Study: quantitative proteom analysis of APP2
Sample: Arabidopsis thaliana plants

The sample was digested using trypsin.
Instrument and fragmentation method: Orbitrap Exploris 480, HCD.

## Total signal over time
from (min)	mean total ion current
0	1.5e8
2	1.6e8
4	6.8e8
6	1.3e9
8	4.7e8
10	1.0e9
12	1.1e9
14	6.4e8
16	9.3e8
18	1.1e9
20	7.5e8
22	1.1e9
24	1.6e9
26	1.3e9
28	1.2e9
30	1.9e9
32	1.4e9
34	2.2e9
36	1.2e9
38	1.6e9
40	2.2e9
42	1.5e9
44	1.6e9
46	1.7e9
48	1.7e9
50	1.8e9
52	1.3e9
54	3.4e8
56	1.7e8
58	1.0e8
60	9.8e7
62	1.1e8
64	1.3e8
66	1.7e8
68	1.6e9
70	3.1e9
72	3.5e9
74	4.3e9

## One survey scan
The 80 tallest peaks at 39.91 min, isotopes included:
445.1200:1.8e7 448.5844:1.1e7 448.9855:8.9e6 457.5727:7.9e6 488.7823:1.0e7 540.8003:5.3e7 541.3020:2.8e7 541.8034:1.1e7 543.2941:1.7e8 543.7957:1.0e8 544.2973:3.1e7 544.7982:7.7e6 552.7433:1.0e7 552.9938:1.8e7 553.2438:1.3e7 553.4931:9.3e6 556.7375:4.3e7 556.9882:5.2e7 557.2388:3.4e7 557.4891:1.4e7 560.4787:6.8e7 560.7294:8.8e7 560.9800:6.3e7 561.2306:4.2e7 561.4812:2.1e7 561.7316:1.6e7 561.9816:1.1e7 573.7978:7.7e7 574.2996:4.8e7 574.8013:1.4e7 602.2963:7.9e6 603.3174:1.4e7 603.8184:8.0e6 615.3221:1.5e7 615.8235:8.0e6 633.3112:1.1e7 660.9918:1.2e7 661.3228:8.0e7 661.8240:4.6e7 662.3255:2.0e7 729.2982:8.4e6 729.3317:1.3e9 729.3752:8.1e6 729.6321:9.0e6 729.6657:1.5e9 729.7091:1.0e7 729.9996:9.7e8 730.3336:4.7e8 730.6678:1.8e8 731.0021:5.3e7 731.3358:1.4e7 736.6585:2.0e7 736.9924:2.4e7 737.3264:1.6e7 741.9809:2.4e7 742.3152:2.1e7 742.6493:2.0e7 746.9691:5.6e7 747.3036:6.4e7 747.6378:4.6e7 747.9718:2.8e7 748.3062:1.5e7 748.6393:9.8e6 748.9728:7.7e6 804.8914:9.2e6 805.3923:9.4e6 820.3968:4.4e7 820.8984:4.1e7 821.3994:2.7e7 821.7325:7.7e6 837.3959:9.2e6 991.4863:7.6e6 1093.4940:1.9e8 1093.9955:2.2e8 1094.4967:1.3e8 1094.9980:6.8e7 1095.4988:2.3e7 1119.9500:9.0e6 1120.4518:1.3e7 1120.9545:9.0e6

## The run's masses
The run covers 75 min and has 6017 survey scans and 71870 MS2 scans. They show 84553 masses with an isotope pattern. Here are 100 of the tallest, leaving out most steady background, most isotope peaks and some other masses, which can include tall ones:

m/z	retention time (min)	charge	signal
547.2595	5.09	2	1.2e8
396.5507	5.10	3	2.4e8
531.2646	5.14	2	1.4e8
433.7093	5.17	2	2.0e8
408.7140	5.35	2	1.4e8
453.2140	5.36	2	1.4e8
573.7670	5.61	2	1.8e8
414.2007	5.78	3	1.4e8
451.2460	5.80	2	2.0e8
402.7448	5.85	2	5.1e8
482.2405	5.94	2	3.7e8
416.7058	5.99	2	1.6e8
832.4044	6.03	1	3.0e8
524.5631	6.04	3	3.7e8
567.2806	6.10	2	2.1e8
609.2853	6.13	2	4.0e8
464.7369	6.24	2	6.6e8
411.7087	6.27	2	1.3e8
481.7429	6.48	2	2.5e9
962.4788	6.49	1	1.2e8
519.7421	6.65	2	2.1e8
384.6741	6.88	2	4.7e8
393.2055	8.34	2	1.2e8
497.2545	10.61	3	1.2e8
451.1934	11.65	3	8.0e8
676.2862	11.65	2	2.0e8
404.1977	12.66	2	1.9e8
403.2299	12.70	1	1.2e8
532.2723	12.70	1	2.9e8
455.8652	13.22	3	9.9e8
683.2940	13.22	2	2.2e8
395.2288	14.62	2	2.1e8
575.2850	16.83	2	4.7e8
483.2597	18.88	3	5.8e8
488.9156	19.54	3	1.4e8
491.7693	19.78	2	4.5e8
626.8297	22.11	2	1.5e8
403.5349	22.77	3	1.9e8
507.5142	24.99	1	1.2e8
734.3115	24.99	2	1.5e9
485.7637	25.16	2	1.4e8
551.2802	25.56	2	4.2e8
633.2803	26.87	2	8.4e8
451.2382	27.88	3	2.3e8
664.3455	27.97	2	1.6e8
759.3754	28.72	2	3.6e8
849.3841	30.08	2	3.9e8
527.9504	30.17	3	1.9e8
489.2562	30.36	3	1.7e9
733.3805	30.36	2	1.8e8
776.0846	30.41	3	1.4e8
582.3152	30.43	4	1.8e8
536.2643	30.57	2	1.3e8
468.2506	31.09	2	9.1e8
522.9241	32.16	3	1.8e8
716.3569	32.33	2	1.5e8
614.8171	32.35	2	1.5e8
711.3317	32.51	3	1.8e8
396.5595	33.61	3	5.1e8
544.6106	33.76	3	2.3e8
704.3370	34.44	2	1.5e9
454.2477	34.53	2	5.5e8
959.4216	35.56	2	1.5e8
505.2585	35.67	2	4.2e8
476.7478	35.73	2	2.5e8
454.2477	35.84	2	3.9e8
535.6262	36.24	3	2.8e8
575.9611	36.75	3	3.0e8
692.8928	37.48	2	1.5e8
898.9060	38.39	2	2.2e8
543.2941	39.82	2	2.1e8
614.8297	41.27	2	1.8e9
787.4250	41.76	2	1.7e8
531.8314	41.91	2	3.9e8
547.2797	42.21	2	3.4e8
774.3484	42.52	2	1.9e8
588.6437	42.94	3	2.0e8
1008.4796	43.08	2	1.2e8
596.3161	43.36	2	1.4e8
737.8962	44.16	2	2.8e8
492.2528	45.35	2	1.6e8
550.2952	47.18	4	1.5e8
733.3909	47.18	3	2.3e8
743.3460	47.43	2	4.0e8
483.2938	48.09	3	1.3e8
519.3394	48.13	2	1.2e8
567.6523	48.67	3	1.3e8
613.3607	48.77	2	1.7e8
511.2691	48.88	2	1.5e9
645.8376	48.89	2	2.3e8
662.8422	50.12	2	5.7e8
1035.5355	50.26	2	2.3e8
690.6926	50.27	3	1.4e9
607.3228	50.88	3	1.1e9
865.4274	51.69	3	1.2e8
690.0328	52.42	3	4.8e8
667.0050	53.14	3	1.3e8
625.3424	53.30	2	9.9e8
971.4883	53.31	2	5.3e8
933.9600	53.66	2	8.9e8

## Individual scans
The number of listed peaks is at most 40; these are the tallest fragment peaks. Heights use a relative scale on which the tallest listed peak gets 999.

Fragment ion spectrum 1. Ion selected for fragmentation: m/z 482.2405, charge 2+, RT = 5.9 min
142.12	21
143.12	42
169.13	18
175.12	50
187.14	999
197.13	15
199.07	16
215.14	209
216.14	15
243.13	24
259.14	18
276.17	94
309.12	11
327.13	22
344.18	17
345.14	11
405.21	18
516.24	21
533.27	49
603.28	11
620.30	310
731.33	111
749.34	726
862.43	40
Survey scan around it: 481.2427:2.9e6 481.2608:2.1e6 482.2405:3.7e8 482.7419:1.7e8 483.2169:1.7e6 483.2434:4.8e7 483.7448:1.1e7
Ion assignments: 175.12: y_1+, 276.17: y_2+, 405.21: y_3+, 533.27: y_4+, 620.30: y_5+, 749.34: y_6+, 862.43: y_7+, 215.14: b_2+, 344.18: b_3+, 259.14: y_2-NH3+, 516.24: y_4-NH3+, 603.28: y_5-NH3+, 731.33: y_6-H2O+, 197.13: b_2-H2O+, 187.14: a_2+, 243.13: internal LE, 327.13: internal ESQ-H2O, 345.14: internal ESQ, 216.14: b_2+ isotope
Ranking:
#1 TLESQETR - 99%
Protein: Peptidyl-prolyl cis-trans isomerase CYP20-3, chloroplastic (CYP20-3, P34791)

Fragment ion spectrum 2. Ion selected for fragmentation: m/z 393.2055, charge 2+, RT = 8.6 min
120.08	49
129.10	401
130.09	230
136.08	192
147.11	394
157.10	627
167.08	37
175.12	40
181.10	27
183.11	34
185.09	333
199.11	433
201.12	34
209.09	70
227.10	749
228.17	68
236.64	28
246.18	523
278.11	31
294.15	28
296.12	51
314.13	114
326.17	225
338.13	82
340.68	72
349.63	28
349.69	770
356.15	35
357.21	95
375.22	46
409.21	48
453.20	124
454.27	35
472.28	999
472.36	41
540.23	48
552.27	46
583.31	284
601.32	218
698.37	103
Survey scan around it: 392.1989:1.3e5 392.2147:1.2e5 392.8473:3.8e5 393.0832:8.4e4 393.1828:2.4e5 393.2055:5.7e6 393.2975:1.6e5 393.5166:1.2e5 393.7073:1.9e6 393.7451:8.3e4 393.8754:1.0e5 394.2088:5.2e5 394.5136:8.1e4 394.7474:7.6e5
Ion assignments: 147.11: y_1+, 246.18: y_2+, 375.22: y_3+, 472.28: y_4+, 236.64: y_4++, 601.32: y_5+, 698.37: y_6+, 349.69: y_6++, 185.09: b_2+, 314.13: b_3+, 540.23: b_5+, 129.10: y_1-H2O+, 130.09: y_1-NH3+, 228.17: y_2-H2O+, 357.21: y_3-H2O+, 454.27: y_4-H2O+, 583.31: y_5-H2O+, 340.68: y_6-H2O++, 167.08: b_2-H2O+, 296.12: b_3-H2O+, 157.10: a_2+, 199.11: internal PE-CO, 209.09: internal PE-H2O, 227.10: internal PE, 326.17: internal PEV, 338.13: internal EPE-H2O, 356.15: internal EPE, 453.20: internal PEPE, 552.27: internal PEPEV
Ranking:
#1 SPEPEVK - 99%
Protein: Photosystem I P700 chlorophyll a apoprotein A1 (psaA, P56766)

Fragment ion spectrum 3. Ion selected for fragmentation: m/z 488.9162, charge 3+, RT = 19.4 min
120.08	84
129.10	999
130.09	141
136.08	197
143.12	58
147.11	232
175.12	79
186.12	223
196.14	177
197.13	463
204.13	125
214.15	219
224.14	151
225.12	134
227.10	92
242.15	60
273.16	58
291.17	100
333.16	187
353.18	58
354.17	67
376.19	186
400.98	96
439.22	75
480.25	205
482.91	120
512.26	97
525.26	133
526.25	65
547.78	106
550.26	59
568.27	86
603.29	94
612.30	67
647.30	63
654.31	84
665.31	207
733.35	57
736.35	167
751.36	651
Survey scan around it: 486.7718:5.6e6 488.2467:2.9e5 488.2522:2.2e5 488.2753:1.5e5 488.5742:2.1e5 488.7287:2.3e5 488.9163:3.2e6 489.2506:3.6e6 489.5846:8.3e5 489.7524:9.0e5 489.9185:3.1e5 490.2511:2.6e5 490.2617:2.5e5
Ion assignments: 147.11: y_1+, 204.13: y_2+, 291.17: y_3+, 525.26: y_5+, 654.31: y_6+, 751.36: y_7+, 376.19: y_7++, 512.26: y_10++, 547.78: y_11++, 612.30: y_12++, 242.15: b_2+, 129.10: y_1-H2O+, 130.09: y_1-NH3+, 186.12: y_2-H2O+, 273.16: y_3-H2O+, 733.35: y_7-H2O+, 603.29: y_12-H2O++, 224.14: b_2-H2O+, 225.12: b_2-NH3+, 353.18: b_3-H2O+, 354.17: b_3-NH3+, 214.15: a_2+, 482.91: parent-H2O+++, 227.10: internal PE, 120.08: Imm-F
Ranking:
#1 QLEASGKPESFSGK - 99%
Protein: Oxygen-evolving enhancer protein 1-2, chloroplastic (PSBO2, Q9S841)

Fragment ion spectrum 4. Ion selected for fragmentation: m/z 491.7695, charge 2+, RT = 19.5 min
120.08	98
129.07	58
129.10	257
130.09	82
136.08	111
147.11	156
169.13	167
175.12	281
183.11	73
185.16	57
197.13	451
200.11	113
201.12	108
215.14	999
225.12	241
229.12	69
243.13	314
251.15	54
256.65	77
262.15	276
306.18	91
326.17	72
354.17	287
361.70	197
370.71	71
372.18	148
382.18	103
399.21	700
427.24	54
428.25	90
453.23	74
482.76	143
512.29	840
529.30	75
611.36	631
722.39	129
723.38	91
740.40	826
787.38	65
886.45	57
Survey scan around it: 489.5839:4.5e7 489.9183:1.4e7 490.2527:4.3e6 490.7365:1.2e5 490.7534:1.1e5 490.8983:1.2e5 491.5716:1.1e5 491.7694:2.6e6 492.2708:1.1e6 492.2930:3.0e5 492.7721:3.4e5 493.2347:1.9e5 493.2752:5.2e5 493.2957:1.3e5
Ion assignments: 175.12: y_1+, 262.15: y_2+, 399.21: y_3+, 512.29: y_4+, 256.65: y_4++, 611.36: y_5+, 306.18: y_5++, 740.40: y_6+, 370.71: y_6++, 243.13: b_2+, 372.18: b_3+, 382.18: y_3-NH3+, 722.39: y_6-H2O+, 723.38: y_6-NH3+, 361.70: y_6-H2O++, 225.12: b_2-H2O+, 354.17: b_3-H2O+, 453.23: b_4-H2O+, 215.14: a_2+, 482.76: parent-H2O++, 201.12: internal EV-CO, 229.12: internal EV, 251.15: internal IH
Ranking:
#1 ELEVIHSR - 99%
Protein: Chlorophyll a-b binding protein 2, chloroplastic (LHCB1.1, P0CJ48) (or a close relative)

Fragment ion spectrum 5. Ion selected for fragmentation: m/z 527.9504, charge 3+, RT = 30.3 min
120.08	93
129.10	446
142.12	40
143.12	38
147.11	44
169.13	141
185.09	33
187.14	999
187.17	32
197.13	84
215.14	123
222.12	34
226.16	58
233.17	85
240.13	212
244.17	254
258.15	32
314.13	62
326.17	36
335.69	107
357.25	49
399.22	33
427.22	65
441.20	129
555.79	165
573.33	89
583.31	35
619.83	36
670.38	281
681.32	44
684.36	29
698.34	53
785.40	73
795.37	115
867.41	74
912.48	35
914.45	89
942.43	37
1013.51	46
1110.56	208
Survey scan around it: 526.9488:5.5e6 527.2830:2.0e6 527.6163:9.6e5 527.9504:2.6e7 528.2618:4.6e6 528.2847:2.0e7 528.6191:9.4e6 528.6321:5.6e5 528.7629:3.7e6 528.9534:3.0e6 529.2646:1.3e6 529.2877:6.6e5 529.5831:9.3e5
Ion assignments: 147.11: y_1+, 244.17: y_2+, 357.25: y_3+, 573.33: y_5+, 670.38: y_6+, 335.69: y_6++, 785.40: y_7+, 914.45: y_8+, 1013.51: y_9+, 1110.56: y_10+, 555.79: y_10++, 619.83: y_11++, 684.36: y_12++, 215.14: b_2+, 399.22: b_7++, 912.48: b_8+, 129.10: y_1-H2O+, 226.16: y_2-H2O+, 197.13: b_2-H2O+, 326.17: b_3-H2O+, 187.14: a_2+, 185.09: internal PS, 240.13: internal EK-H2O, 258.15: internal EK, 314.13: internal PSE, 427.22: internal PSEL, 441.20: internal PVED
Ranking:
#1 TIEKPVEDPSELPK - 99%
Protein: Glutamine synthetase, chloroplastic/mitochondrial (GLN2, Q43127)

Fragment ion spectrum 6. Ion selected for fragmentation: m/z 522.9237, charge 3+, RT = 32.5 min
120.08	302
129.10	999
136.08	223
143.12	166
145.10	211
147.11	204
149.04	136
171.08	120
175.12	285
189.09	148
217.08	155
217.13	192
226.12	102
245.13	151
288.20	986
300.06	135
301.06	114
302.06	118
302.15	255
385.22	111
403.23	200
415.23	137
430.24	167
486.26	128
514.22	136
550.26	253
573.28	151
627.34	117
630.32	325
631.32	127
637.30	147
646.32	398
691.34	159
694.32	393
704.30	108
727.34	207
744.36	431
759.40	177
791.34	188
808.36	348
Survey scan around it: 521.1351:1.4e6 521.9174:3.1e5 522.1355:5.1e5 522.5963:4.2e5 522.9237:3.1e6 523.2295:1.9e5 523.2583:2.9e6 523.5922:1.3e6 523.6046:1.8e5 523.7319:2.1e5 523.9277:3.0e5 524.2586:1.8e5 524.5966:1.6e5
Ion assignments: 175.12: y_1+, 288.20: y_2+, 403.23: y_3+, 550.26: y_4+, 637.30: y_5+, 694.32: y_6+, 808.36: y_7+, 217.08: b_2+, 646.32: b_6+, 759.40: b_7+, 385.22: y_3-H2O+, 486.26: y_4-CH4SO+, 630.32: y_6-CH4SO+, 744.36: y_7-CH4SO+, 791.34: y_7-NH3+, 189.09: a_2+, 217.13: internal PF-CO, 245.13: internal PF, 302.15: internal PFG, 415.23: internal PFGI, 430.24: internal KPFG, 120.08: Imm-F
Ranking:
#1 TDKPFGINGSM(ox)DLR - 99%
Protein: Photosystem II 10 kDa polypeptide, chloroplastic (PSBR, P27202)

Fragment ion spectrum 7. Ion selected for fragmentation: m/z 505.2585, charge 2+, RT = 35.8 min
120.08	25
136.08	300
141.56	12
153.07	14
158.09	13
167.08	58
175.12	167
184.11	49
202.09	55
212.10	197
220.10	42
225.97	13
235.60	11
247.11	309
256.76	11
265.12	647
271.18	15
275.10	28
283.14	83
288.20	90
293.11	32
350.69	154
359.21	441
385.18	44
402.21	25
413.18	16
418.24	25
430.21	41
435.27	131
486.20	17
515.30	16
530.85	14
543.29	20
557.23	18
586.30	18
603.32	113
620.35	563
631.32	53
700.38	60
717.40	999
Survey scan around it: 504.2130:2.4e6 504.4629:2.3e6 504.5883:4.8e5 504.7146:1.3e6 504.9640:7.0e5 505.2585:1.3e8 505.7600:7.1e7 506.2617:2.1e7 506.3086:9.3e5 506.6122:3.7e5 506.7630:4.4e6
Ion assignments: 175.12: y_1+, 288.20: y_2+, 435.27: y_3+, 620.35: y_5+, 717.40: y_6+, 359.21: y_6++, 293.11: b_2+, 158.09: y_1-NH3+, 271.18: y_2-NH3+, 418.24: y_3-NH3+, 603.32: y_5-NH3+, 700.38: y_6-NH3+, 350.69: y_6-NH3++, 275.10: b_2-H2O+, 486.20: b_4-H2O+, 557.23: b_5-H2O+, 265.12: a_2+, 184.11: internal PN-CO, 212.10: internal PN, 283.14: internal PNA, 430.21: internal PNAF, 543.29: internal PNAFI, 120.08: Imm-F, 136.08: Imm-Y
Ranking:
#1 EYPNAFIR - 99%
Protein: Ribulose bisphosphate carboxylase small subunit 1A, chloroplastic (RBCS-1A, P10795)

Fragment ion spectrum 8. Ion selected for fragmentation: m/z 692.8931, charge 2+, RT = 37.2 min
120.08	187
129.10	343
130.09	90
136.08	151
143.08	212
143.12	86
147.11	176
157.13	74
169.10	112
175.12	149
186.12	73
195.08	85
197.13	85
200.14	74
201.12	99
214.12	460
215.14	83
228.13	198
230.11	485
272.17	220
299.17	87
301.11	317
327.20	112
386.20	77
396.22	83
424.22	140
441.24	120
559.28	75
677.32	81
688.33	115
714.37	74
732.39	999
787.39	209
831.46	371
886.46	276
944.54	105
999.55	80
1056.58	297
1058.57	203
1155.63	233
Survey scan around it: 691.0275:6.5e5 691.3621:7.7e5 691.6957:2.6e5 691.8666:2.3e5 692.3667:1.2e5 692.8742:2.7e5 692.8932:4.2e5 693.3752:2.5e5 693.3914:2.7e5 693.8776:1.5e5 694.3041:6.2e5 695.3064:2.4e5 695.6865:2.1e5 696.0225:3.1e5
Ion assignments: 147.11: y_1+, 732.39: y_8+, 831.46: y_9+, 944.54: y_10+, 1058.57: y_11+, 143.08: b_2+, 214.12: b_3+, 327.20: b_4+, 441.24: b_5+, 129.10: y_1-H2O+, 130.09: y_1-NH3+, 200.14: y_2-H2O+, 201.12: y_2-NH3+, 714.37: y_8-H2O+, 424.22: b_5-NH3+, 186.12: a_3+, 197.13: internal VP, 228.13: internal LN, 299.17: internal ALN
Ranking:
#1 AAALNIVPTSTGAAK - 99%
Protein: Glyceraldehyde-3-phosphate dehydrogenase GAPB, chloroplastic (GAPB, P25857) (or a close relative)
Apparently also in the isolation window: TQVGLVVESAEPR [z=2] - 175.12: y_1+, 230.11: b_2+, 272.17: y_2+, 386.20: b_4+, 559.28: y_5+, 688.33: y_6+, 787.39: y_7+, 886.46: y_8+, 999.55: y_9+, 1155.63: y_11+

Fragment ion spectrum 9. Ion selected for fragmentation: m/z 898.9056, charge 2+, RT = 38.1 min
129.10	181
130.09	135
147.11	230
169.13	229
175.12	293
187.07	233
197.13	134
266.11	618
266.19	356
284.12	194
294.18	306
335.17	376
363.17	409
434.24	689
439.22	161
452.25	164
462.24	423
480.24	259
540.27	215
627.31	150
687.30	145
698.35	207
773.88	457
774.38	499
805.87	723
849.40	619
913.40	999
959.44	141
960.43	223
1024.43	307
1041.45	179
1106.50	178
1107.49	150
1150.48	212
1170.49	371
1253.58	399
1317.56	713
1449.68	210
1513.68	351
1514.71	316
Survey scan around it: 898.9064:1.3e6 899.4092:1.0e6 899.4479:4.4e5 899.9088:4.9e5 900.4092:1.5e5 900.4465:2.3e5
Ion assignments: 147.11: y_1+, 439.22: y_3+, 540.27: y_4+, 687.30: y_5+, 913.40: y_7+, 1041.45: y_8+, 1170.49: y_9+, 1317.56: y_10+, 1513.68: y_12+, 805.87: y_13++, 187.07: b_2+, 284.12: b_3+, 480.24: b_5+, 627.31: b_6+, 129.10: y_1-H2O+, 130.09: y_1-NH3+, 849.40: y_7-CH4SO+, 1024.43: y_8-NH3+, 1106.50: y_9-CH4SO+, 1449.68: y_12-CH4SO+, 773.88: y_13-CH4SO++, 266.11: b_3-H2O+, 363.17: b_4-H2O+, 462.24: b_5-H2O+, 452.25: a_5+, 169.13: internal PV-CO, 197.13: internal PV, 294.18: internal PPV, 698.35: internal PPVFEQ, 774.38: y_13-CH4SO++ isotope
Ranking:
#1 EGPPVFEQPEM(ox)TYEK - 99%
Protein: Ribulose bisphosphate carboxylase/oxygenase activase, chloroplastic (RCA, P10896)

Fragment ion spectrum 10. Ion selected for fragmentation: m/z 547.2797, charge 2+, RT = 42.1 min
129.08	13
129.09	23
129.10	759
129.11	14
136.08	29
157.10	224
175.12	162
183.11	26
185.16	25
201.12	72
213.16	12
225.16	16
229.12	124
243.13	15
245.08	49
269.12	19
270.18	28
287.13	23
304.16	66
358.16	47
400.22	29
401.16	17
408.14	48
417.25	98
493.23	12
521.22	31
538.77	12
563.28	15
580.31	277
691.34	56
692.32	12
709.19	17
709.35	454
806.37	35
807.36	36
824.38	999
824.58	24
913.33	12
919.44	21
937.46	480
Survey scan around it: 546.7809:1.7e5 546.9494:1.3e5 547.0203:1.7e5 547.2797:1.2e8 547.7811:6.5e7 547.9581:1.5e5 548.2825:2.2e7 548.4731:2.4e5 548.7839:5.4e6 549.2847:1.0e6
Ion assignments: 175.12: y_1+, 304.16: y_2+, 417.25: y_3+, 580.31: y_4+, 709.35: y_5+, 824.38: y_6+, 937.46: y_7+, 157.10: b_2+, 270.18: b_3+, 919.44: b_8+, 287.13: y_2-NH3+, 400.22: y_3-NH3+, 563.28: y_4-NH3+, 691.34: y_5-H2O+, 692.32: y_5-NH3+, 806.37: y_6-H2O+, 807.36: y_6-NH3+, 129.10: a_2+, 538.77: parent-NH3++, 185.16: internal VI-CO, 201.12: internal ID-CO, 213.16: internal VI, 229.12: internal ID, 243.13: internal LE, 245.08: internal DE, 358.16: internal IDE, 408.14: internal DEY, 521.22: internal IDEY, 129.11: Imm-R, 136.08: Imm-Y
Ranking:
#1 GVIDEYLER - 99%
Protein: Photosystem I reaction center subunit N, chloroplastic (PSAN, P49107)

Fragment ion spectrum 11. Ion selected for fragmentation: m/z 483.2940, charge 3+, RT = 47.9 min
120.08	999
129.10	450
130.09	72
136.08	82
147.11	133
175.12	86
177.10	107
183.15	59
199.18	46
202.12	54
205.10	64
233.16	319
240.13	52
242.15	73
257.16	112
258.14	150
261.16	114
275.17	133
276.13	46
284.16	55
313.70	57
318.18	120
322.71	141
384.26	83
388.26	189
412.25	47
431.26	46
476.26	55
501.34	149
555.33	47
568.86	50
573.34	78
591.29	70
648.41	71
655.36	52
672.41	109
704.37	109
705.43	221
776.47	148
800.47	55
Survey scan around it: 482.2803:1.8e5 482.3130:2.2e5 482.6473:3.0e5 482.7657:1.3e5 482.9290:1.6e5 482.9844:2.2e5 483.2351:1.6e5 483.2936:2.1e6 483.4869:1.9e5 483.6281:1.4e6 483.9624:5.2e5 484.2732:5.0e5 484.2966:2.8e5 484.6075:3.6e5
Ion assignments: 147.11: y_1+, 275.17: y_2+, 388.26: y_3+, 501.34: y_4+, 648.41: y_5+, 705.43: y_6+, 776.47: y_7+, 261.16: b_2+, 573.34: b_5+, 672.41: b_6+, 800.47: b_8+, 129.10: y_1-H2O+, 130.09: y_1-NH3+, 257.16: y_2-H2O+, 258.14: y_2-NH3+, 555.33: b_5-H2O+, 233.16: a_2+, 177.10: internal GF-CO, 205.10: internal GF, 242.15: internal LQ, 276.13: internal AGF, 284.16: internal PSV, 318.18: internal GFL, 412.25: internal KPSV, 120.08: Imm-F
Ranking:
#1 FLKPSVAGFLLQK - 99%
Protein: Phosphoglycerate kinase 1, chloroplastic (PGK1, Q9LD57) (or a close relative)

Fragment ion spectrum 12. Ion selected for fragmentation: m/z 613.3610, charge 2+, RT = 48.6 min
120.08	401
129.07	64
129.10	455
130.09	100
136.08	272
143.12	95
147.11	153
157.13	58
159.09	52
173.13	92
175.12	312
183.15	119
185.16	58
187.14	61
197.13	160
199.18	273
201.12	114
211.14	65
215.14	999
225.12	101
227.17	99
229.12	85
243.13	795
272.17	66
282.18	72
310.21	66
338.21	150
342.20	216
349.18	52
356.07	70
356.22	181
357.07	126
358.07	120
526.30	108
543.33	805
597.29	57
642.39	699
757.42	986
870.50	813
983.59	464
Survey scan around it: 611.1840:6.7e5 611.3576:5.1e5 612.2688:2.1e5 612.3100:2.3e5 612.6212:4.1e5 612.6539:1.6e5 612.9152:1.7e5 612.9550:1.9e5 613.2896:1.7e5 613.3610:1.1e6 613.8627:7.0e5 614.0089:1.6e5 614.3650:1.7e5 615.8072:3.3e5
Ion assignments: 175.12: y_1+, 543.33: y_5+, 272.17: y_5++, 642.39: y_6+, 757.42: y_7+, 870.50: y_8+, 983.59: y_9+, 243.13: b_2+, 356.22: b_3+, 526.30: y_5-NH3+, 225.12: b_2-H2O+, 338.21: b_3-H2O+, 215.14: a_2+, 183.15: internal PL-CO, 197.13: internal VP, 199.18: internal II-CO, 201.12: internal ID-CO, 211.14: internal PL, 227.17: internal II, 229.12: internal ID, 282.18: internal PLA, 310.21: internal VPL, 342.20: internal IID
Ranking:
#1 EIIIDVPLASR - 99%
Protein: Photosystem I reaction center subunit III, chloroplastic (PSAF, Q9SHE8)

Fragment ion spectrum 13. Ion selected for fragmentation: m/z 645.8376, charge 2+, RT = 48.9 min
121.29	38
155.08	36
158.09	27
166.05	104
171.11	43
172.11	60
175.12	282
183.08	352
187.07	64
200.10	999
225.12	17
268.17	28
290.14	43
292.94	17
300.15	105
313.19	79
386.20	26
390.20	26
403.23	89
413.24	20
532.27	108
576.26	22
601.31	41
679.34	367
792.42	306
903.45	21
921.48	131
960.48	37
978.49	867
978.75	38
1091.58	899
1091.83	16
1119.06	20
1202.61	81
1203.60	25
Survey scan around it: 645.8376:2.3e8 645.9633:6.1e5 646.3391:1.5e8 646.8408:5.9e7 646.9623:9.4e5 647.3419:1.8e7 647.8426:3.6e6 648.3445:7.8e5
Ion assignments: 175.12: y_1+, 290.14: y_2+, 403.23: y_3+, 532.27: y_4+, 679.34: y_5+, 792.42: y_6+, 921.48: y_7+, 978.49: y_8+, 1091.58: y_9+, 200.10: b_2+, 313.19: b_3+, 158.09: y_1-NH3+, 386.20: y_3-NH3+, 903.45: y_7-H2O+, 960.48: y_8-H2O+, 1202.61: y_10-NH3+, 601.31: y_10-H2O++, 183.08: b_2-NH3+, 172.11: a_2+, 171.11: internal LG, 187.07: internal GE, 300.15: internal LGE, 390.20: internal EIF, 413.24: internal LGEI
Ranking:
#1 AQLGEIFELDR - 99%
Protein: Photosystem II CP47 reaction center protein (psbB, P56777)

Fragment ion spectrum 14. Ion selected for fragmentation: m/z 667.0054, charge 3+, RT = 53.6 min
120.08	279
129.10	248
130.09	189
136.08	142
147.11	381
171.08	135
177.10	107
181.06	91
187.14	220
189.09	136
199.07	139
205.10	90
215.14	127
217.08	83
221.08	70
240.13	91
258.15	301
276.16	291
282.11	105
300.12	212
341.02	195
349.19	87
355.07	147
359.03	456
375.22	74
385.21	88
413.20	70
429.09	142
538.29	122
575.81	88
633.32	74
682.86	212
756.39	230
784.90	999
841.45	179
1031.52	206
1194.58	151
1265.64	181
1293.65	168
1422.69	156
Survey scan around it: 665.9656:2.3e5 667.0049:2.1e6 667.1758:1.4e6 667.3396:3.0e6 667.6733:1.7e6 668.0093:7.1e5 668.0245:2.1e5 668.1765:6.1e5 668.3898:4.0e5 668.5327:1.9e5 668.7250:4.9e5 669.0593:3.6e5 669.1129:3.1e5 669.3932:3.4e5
Ion assignments: 147.11: y_1+, 276.16: y_2+, 375.22: y_3+, 538.29: y_4+, 575.81: y_9++, 1265.64: y_10+, 633.32: y_10++, 682.86: y_11++, 756.39: y_12++, 784.90: y_13++, 841.45: y_14++, 217.08: b_2+, 129.10: y_1-H2O+, 130.09: y_1-NH3+, 258.15: y_2-H2O+, 199.07: b_2-H2O+, 300.12: b_3-H2O+, 413.20: b_4-H2O+, 189.09: a_2+, 177.10: internal GF-CO, 187.14: internal TL-CO, 205.10: internal GF, 215.14: internal TL, 120.08: Imm-F, 136.08: Imm-Y
Ranking:
#1 ESTLGFVDLLRDDYVEK - 99%
Protein: Ribulose bisphosphate carboxylase large chain (rbcL, O03042)

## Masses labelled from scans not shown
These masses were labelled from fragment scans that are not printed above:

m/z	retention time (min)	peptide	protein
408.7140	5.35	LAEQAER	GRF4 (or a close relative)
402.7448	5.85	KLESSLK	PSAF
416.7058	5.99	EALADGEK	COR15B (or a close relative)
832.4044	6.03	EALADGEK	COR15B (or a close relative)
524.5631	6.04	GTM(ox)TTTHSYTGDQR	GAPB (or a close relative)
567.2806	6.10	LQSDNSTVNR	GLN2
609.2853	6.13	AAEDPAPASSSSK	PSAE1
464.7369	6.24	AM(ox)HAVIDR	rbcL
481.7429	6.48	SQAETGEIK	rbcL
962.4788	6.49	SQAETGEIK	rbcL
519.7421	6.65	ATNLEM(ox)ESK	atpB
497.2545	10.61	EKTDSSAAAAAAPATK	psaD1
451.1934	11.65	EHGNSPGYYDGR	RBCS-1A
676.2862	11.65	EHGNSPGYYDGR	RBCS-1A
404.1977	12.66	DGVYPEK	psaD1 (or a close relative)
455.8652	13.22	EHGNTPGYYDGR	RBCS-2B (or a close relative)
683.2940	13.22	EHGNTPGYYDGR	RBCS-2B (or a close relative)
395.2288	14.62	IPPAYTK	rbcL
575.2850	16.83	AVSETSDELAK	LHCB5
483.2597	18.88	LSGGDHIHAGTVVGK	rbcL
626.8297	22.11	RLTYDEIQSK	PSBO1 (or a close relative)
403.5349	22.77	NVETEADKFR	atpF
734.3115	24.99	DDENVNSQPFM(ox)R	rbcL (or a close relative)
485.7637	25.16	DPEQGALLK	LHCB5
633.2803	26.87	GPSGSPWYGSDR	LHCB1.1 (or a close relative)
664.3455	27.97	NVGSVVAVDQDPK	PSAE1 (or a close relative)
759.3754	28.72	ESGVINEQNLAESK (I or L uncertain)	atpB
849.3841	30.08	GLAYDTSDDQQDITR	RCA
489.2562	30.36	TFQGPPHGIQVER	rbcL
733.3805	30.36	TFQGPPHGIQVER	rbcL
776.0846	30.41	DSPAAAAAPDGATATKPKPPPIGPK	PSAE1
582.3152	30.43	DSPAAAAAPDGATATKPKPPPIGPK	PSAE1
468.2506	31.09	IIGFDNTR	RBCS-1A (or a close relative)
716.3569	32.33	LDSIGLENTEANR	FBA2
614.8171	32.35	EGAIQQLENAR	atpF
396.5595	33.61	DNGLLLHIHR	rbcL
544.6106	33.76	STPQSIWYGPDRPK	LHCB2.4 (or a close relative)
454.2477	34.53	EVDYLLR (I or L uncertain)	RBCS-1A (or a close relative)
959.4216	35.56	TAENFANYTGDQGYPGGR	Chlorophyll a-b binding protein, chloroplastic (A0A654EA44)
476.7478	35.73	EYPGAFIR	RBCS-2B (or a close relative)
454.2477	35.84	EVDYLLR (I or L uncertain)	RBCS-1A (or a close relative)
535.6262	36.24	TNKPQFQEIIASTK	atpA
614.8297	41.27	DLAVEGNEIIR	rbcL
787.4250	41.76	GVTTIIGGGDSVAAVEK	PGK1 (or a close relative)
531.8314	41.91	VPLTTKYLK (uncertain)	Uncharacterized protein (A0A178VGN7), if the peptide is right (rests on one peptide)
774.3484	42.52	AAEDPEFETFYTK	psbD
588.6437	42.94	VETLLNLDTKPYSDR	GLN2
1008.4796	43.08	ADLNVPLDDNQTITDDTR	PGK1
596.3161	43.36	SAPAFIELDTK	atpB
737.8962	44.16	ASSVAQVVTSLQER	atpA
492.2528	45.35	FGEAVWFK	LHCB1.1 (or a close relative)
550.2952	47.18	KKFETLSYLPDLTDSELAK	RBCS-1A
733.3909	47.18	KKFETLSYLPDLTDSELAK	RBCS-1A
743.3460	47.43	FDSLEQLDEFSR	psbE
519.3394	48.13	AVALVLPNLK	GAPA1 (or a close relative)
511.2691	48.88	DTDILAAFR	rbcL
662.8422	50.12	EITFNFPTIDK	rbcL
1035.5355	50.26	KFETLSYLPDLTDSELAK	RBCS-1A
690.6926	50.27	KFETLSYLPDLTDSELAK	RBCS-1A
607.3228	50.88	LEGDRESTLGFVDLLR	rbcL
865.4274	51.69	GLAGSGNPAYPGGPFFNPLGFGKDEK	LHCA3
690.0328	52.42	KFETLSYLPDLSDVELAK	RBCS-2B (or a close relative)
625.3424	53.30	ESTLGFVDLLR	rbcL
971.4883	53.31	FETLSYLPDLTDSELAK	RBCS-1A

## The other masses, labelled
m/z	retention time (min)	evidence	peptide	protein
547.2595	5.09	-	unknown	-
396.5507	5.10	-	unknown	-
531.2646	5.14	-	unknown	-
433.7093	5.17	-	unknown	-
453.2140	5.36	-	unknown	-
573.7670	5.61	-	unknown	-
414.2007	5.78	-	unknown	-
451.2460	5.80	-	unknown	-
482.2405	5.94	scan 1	TLESQETR	CYP20-3
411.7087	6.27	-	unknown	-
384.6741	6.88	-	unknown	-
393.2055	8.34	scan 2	SPEPEVK	psaA
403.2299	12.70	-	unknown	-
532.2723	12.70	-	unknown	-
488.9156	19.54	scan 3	QLEASGKPESFSGK	PSBO2
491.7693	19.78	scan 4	ELEVIHSR	LHCB1.1 (or a close relative)
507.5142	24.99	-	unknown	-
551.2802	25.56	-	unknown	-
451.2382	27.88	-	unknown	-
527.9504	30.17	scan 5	TIEKPVEDPSELPK	GLN2
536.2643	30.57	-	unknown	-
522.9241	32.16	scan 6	TDKPFGINGSM(ox)DLR	PSBR
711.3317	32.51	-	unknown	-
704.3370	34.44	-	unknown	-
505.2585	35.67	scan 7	EYPNAFIR	RBCS-1A
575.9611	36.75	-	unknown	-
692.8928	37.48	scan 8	AAALNIVPTSTGAAK	GAPB (or a close relative)
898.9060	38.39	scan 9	EGPPVFEQPEM(ox)TYEK	RCA
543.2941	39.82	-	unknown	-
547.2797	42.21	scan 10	GVIDEYLER	PSAN
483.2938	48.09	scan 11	FLKPSVAGFLLQK	PGK1 (or a close relative)
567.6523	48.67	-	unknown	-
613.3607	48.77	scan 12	EIIIDVPLASR	PSAF
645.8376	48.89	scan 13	AQLGEIFELDR	psbB
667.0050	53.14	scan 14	ESTLGFVDLLRDDYVEK	rbcL
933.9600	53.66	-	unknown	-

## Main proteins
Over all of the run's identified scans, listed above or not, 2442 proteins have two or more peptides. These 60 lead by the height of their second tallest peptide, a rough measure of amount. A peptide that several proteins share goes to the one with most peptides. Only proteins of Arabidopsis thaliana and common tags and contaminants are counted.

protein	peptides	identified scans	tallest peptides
Ribulose bisphosphate carboxylase large chain (rbcL, O03042)	63	234	2.5e9 1.8e9 1.7e9
Ribulose bisphosphate carboxylase small subunit 1A, chloroplastic (RBCS-1A, P10795)	23	65	1.4e9 9.1e8 5.5e8
Ribulose bisphosphate carboxylase small subunit 2B, chloroplastic (RBCS-2B, P10797) (or a close relative)	13	68	9.9e8 4.8e8 2.5e8
Chlorophyll a-b binding protein 2, chloroplastic (LHCB1.1, P0CJ48)	20	51	8.4e8 4.5e8 4.1e8
ATP synthase subunit alpha, chloroplastic (atpA, P56757)	24	31	2.8e8 2.8e8 8.9e7
Ribulose bisphosphate carboxylase/oxygenase activase, chloroplastic (RCA, P10896)	33	57	3.9e8 2.4e8 2.2e8
ATP synthase subunit beta, chloroplastic (atpB, P19366)	36	72	3.6e8 2.1e8 1.4e8
Glutamine synthetase, chloroplastic/mitochondrial (GLN2, Q43127)	23	36	2.1e8 2.0e8 1.9e8
Photosystem I reaction center subunit III, chloroplastic (PSAF, Q9SHE8)	9	11	5.1e8 1.7e8 1.0e8
Photosystem I reaction center subunit IV A, chloroplastic (PSAE1, Q9S831)	18	25	4.0e8 1.6e8 1.4e8
Glyceraldehyde-3-phosphate dehydrogenase GAPB, chloroplastic (GAPB, P25857)	27	42	3.7e8 1.5e8 8.0e7
ATP synthase subunit b, chloroplastic (atpF, P56759)	19	26	1.9e8 1.5e8 4.8e7
Chlorophyll a-b binding protein CP26, chloroplastic (LHCB5, Q9XF89)	25	43	4.7e8 1.4e8 9.6e7
Phosphoglycerate kinase 1, chloroplastic (PGK1, Q9LD57)	34	49	1.7e8 1.3e8 1.2e8
Oxygen-evolving enhancer protein 1-1, chloroplastic (PSBO1, P23321)	23	40	1.5e8 1.2e8 1.2e8
Photosystem I reaction center subunit II-1, chloroplastic (psaD1, Q9S7H1)	16	37	1.9e8 1.2e8 1.1e8
Fructose-bisphosphate aldolase 2, chloroplastic (FBA2, Q944G9)	23	36	1.5e8 1.2e8 1.1e8
Chlorophyll a-b binding protein, chloroplastic (AN1_LOCUS1714, A0A654EA44)	11	18	1.5e8 1.1e8 1.0e8
Oxygen-evolving enhancer protein 2-1, chloroplastic (PSBP1, Q42029)	19	33	1.0e8 1.0e8 6.4e7
Elongation factor 1-alpha 1 (A1, P0DH99)	22	32	1.1e8 1.0e8 8.4e7
Beta carbonic anhydrase 1, chloroplastic (BCA1, P27140)	25	31	1.1e8 1.0e8 9.0e7
Glyceraldehyde-3-phosphate dehydrogenase GAPA1, chloroplastic (GAPA1, P25856)	19	35	1.2e8 9.5e7 6.9e7
Peptidyl-prolyl cis-trans isomerase CYP20-3, chloroplastic (CYP20-3, P34791)	7	14	3.7e8 9.2e7 3.0e7
5-methyltetrahydropteroyltriglutamate--homocysteine methyltransferase 1 (MS1, O50008)	23	28	8.3e7 8.0e7 7.1e7
Chlorophyll a-b binding protein 3, chloroplastic (LHCB3, Q9S7M0)	5	10	1.1e8 7.9e7 2.4e7
Photosystem II D2 protein (psbD, P56761)	10	16	1.9e8 7.7e7 5.9e7
Glyceraldehyde-3-phosphate dehydrogenase GAPC2, cytosolic (GAPC2, Q9FX54)	25	37	8.0e7 7.3e7 5.0e7
Cytochrome f (petA, P56771)	20	21	7.6e7 7.3e7 6.3e7
Photosystem II CP43 reaction center protein (psbC, P56778)	16	32	7.2e7 6.5e7 6.5e7
Phosphoribulokinase, chloroplastic (At1g32060, P25697)	17	27	7.3e7 6.5e7 6.3e7
Photosystem II CP47 reaction center protein (psbB, P56777)	18	42	2.3e8 6.3e7 5.1e7
Photosystem II protein D1 (psbA, P83755)	10	25	1.5e8 5.8e7 4.0e7
Ferredoxin--NADP reductase, leaf isozyme 1, chloroplastic (LFNR1, Q9FKW6)	14	19	8.4e7 5.7e7 2.6e7
ATP synthase gamma chain 1, chloroplastic (ATPC1, Q01908)	19	25	9.9e7 5.4e7 3.3e7
Photosystem I reaction center subunit N, chloroplastic (PSAN, P49107)	3	3	3.4e8 5.4e7 1.5e6
Oxygen-evolving enhancer protein 3-1, chloroplastic (PSBQ1, Q9XFT3)	21	27	1.1e8 5.3e7 4.7e7
Beta carbonic anhydrase 2, chloroplastic (BCA2, P42737)	14	19	5.5e7 5.3e7 4.9e7
Photosystem I P700 chlorophyll a apoprotein A1 (psaA, P56766)	18	26	1.2e8 5.1e7 4.6e7
Chlorophyll a-b binding protein CP29.1, chloroplastic (LHCB4.1, Q07473)	5	6	8.0e7 5.1e7 4.8e7
Fructose-1,6-bisphosphatase 1, chloroplastic (CFBP1, P25851)	14	17	7.1e7 4.5e7 3.0e7
Protein CURVATURE THYLAKOID 1A, chloroplastic (CURT1A, O04616)	6	8	1.0e8 4.5e7 1.3e7
Glyceraldehyde-3-phosphate dehydrogenase GAPA2, chloroplastic (GAPA2, Q9LPW0)	3	4	5.4e7 4.5e7 5.2e5
Transketolase-1, chloroplastic (TKL-1, Q8RWV0)	28	41	6.9e7 4.4e7 4.4e7
Heat shock 70 kDa protein 1 (HSP70-1, P22953)	29	32	5.1e7 4.3e7 2.4e7
Chloroplast stem-loop binding protein of 41 kDa b, chloroplastic (CSP41B, Q9SA52)	23	28	5.4e7 4.3e7 3.7e7
Glycine-rich RNA-binding protein 7 (RBG7, Q03250)	11	12	5.2e7 4.3e7 2.6e7
Myrosinase 1 (TGG1, P37702)	23	35	8.1e7 4.2e7 3.2e7
GDSL esterase/lipase ESM1 (ESM1, Q9LJG3)	12	17	4.7e7 4.1e7 3.4e7
Cytochrome b6 (petB, P56773)	5	7	7.9e7 4.1e7 1.7e6
Actin-8 (ACT8, Q96293) (or a close relative)	9	9	4.8e7 4.0e7 1.9e7
Photosystem II 22 kDa protein, chloroplastic (PSBS, Q9XF91)	6	7	5.1e7 3.8e7 3.7e7
Chaperonin 60 subunit beta 1, chloroplastic (CPN60B1, P21240)	28	33	4.2e7 3.5e7 2.8e7
Actin-7 (ACT7, P53492)	20	23	4.6e7 3.5e7 2.6e7
L-ascorbate peroxidase 1, cytosolic (APX1, Q05431)	14	15	3.7e7 3.5e7 3.4e7
Serine hydroxymethyltransferase 1, mitochondrial (SHM1, Q9SZJ5)	30	39	3.7e7 3.4e7 3.1e7
Sedoheptulose-1,7-bisphosphatase, chloroplastic (At3g55800, P46283)	15	17	7.2e7 3.4e7 2.8e7
Cytochrome b559 subunit alpha (psbE, P56779)	4	9	4.0e8 3.4e7 9.7e6
Keratin, type II cytoskeletal 1 (KRT1, P04264, Homo sapiens), a common contaminant	39	49	5.1e7 3.3e7 2.8e7
Chaperone protein ClpC1, chloroplastic (CLPC1, Q9FI56)	40	46	3.4e7 3.3e7 2.4e7
Malate dehydrogenase 1, cytoplasmic (MDH1, P93819)	15	18	3.4e7 3.3e7 2.2e7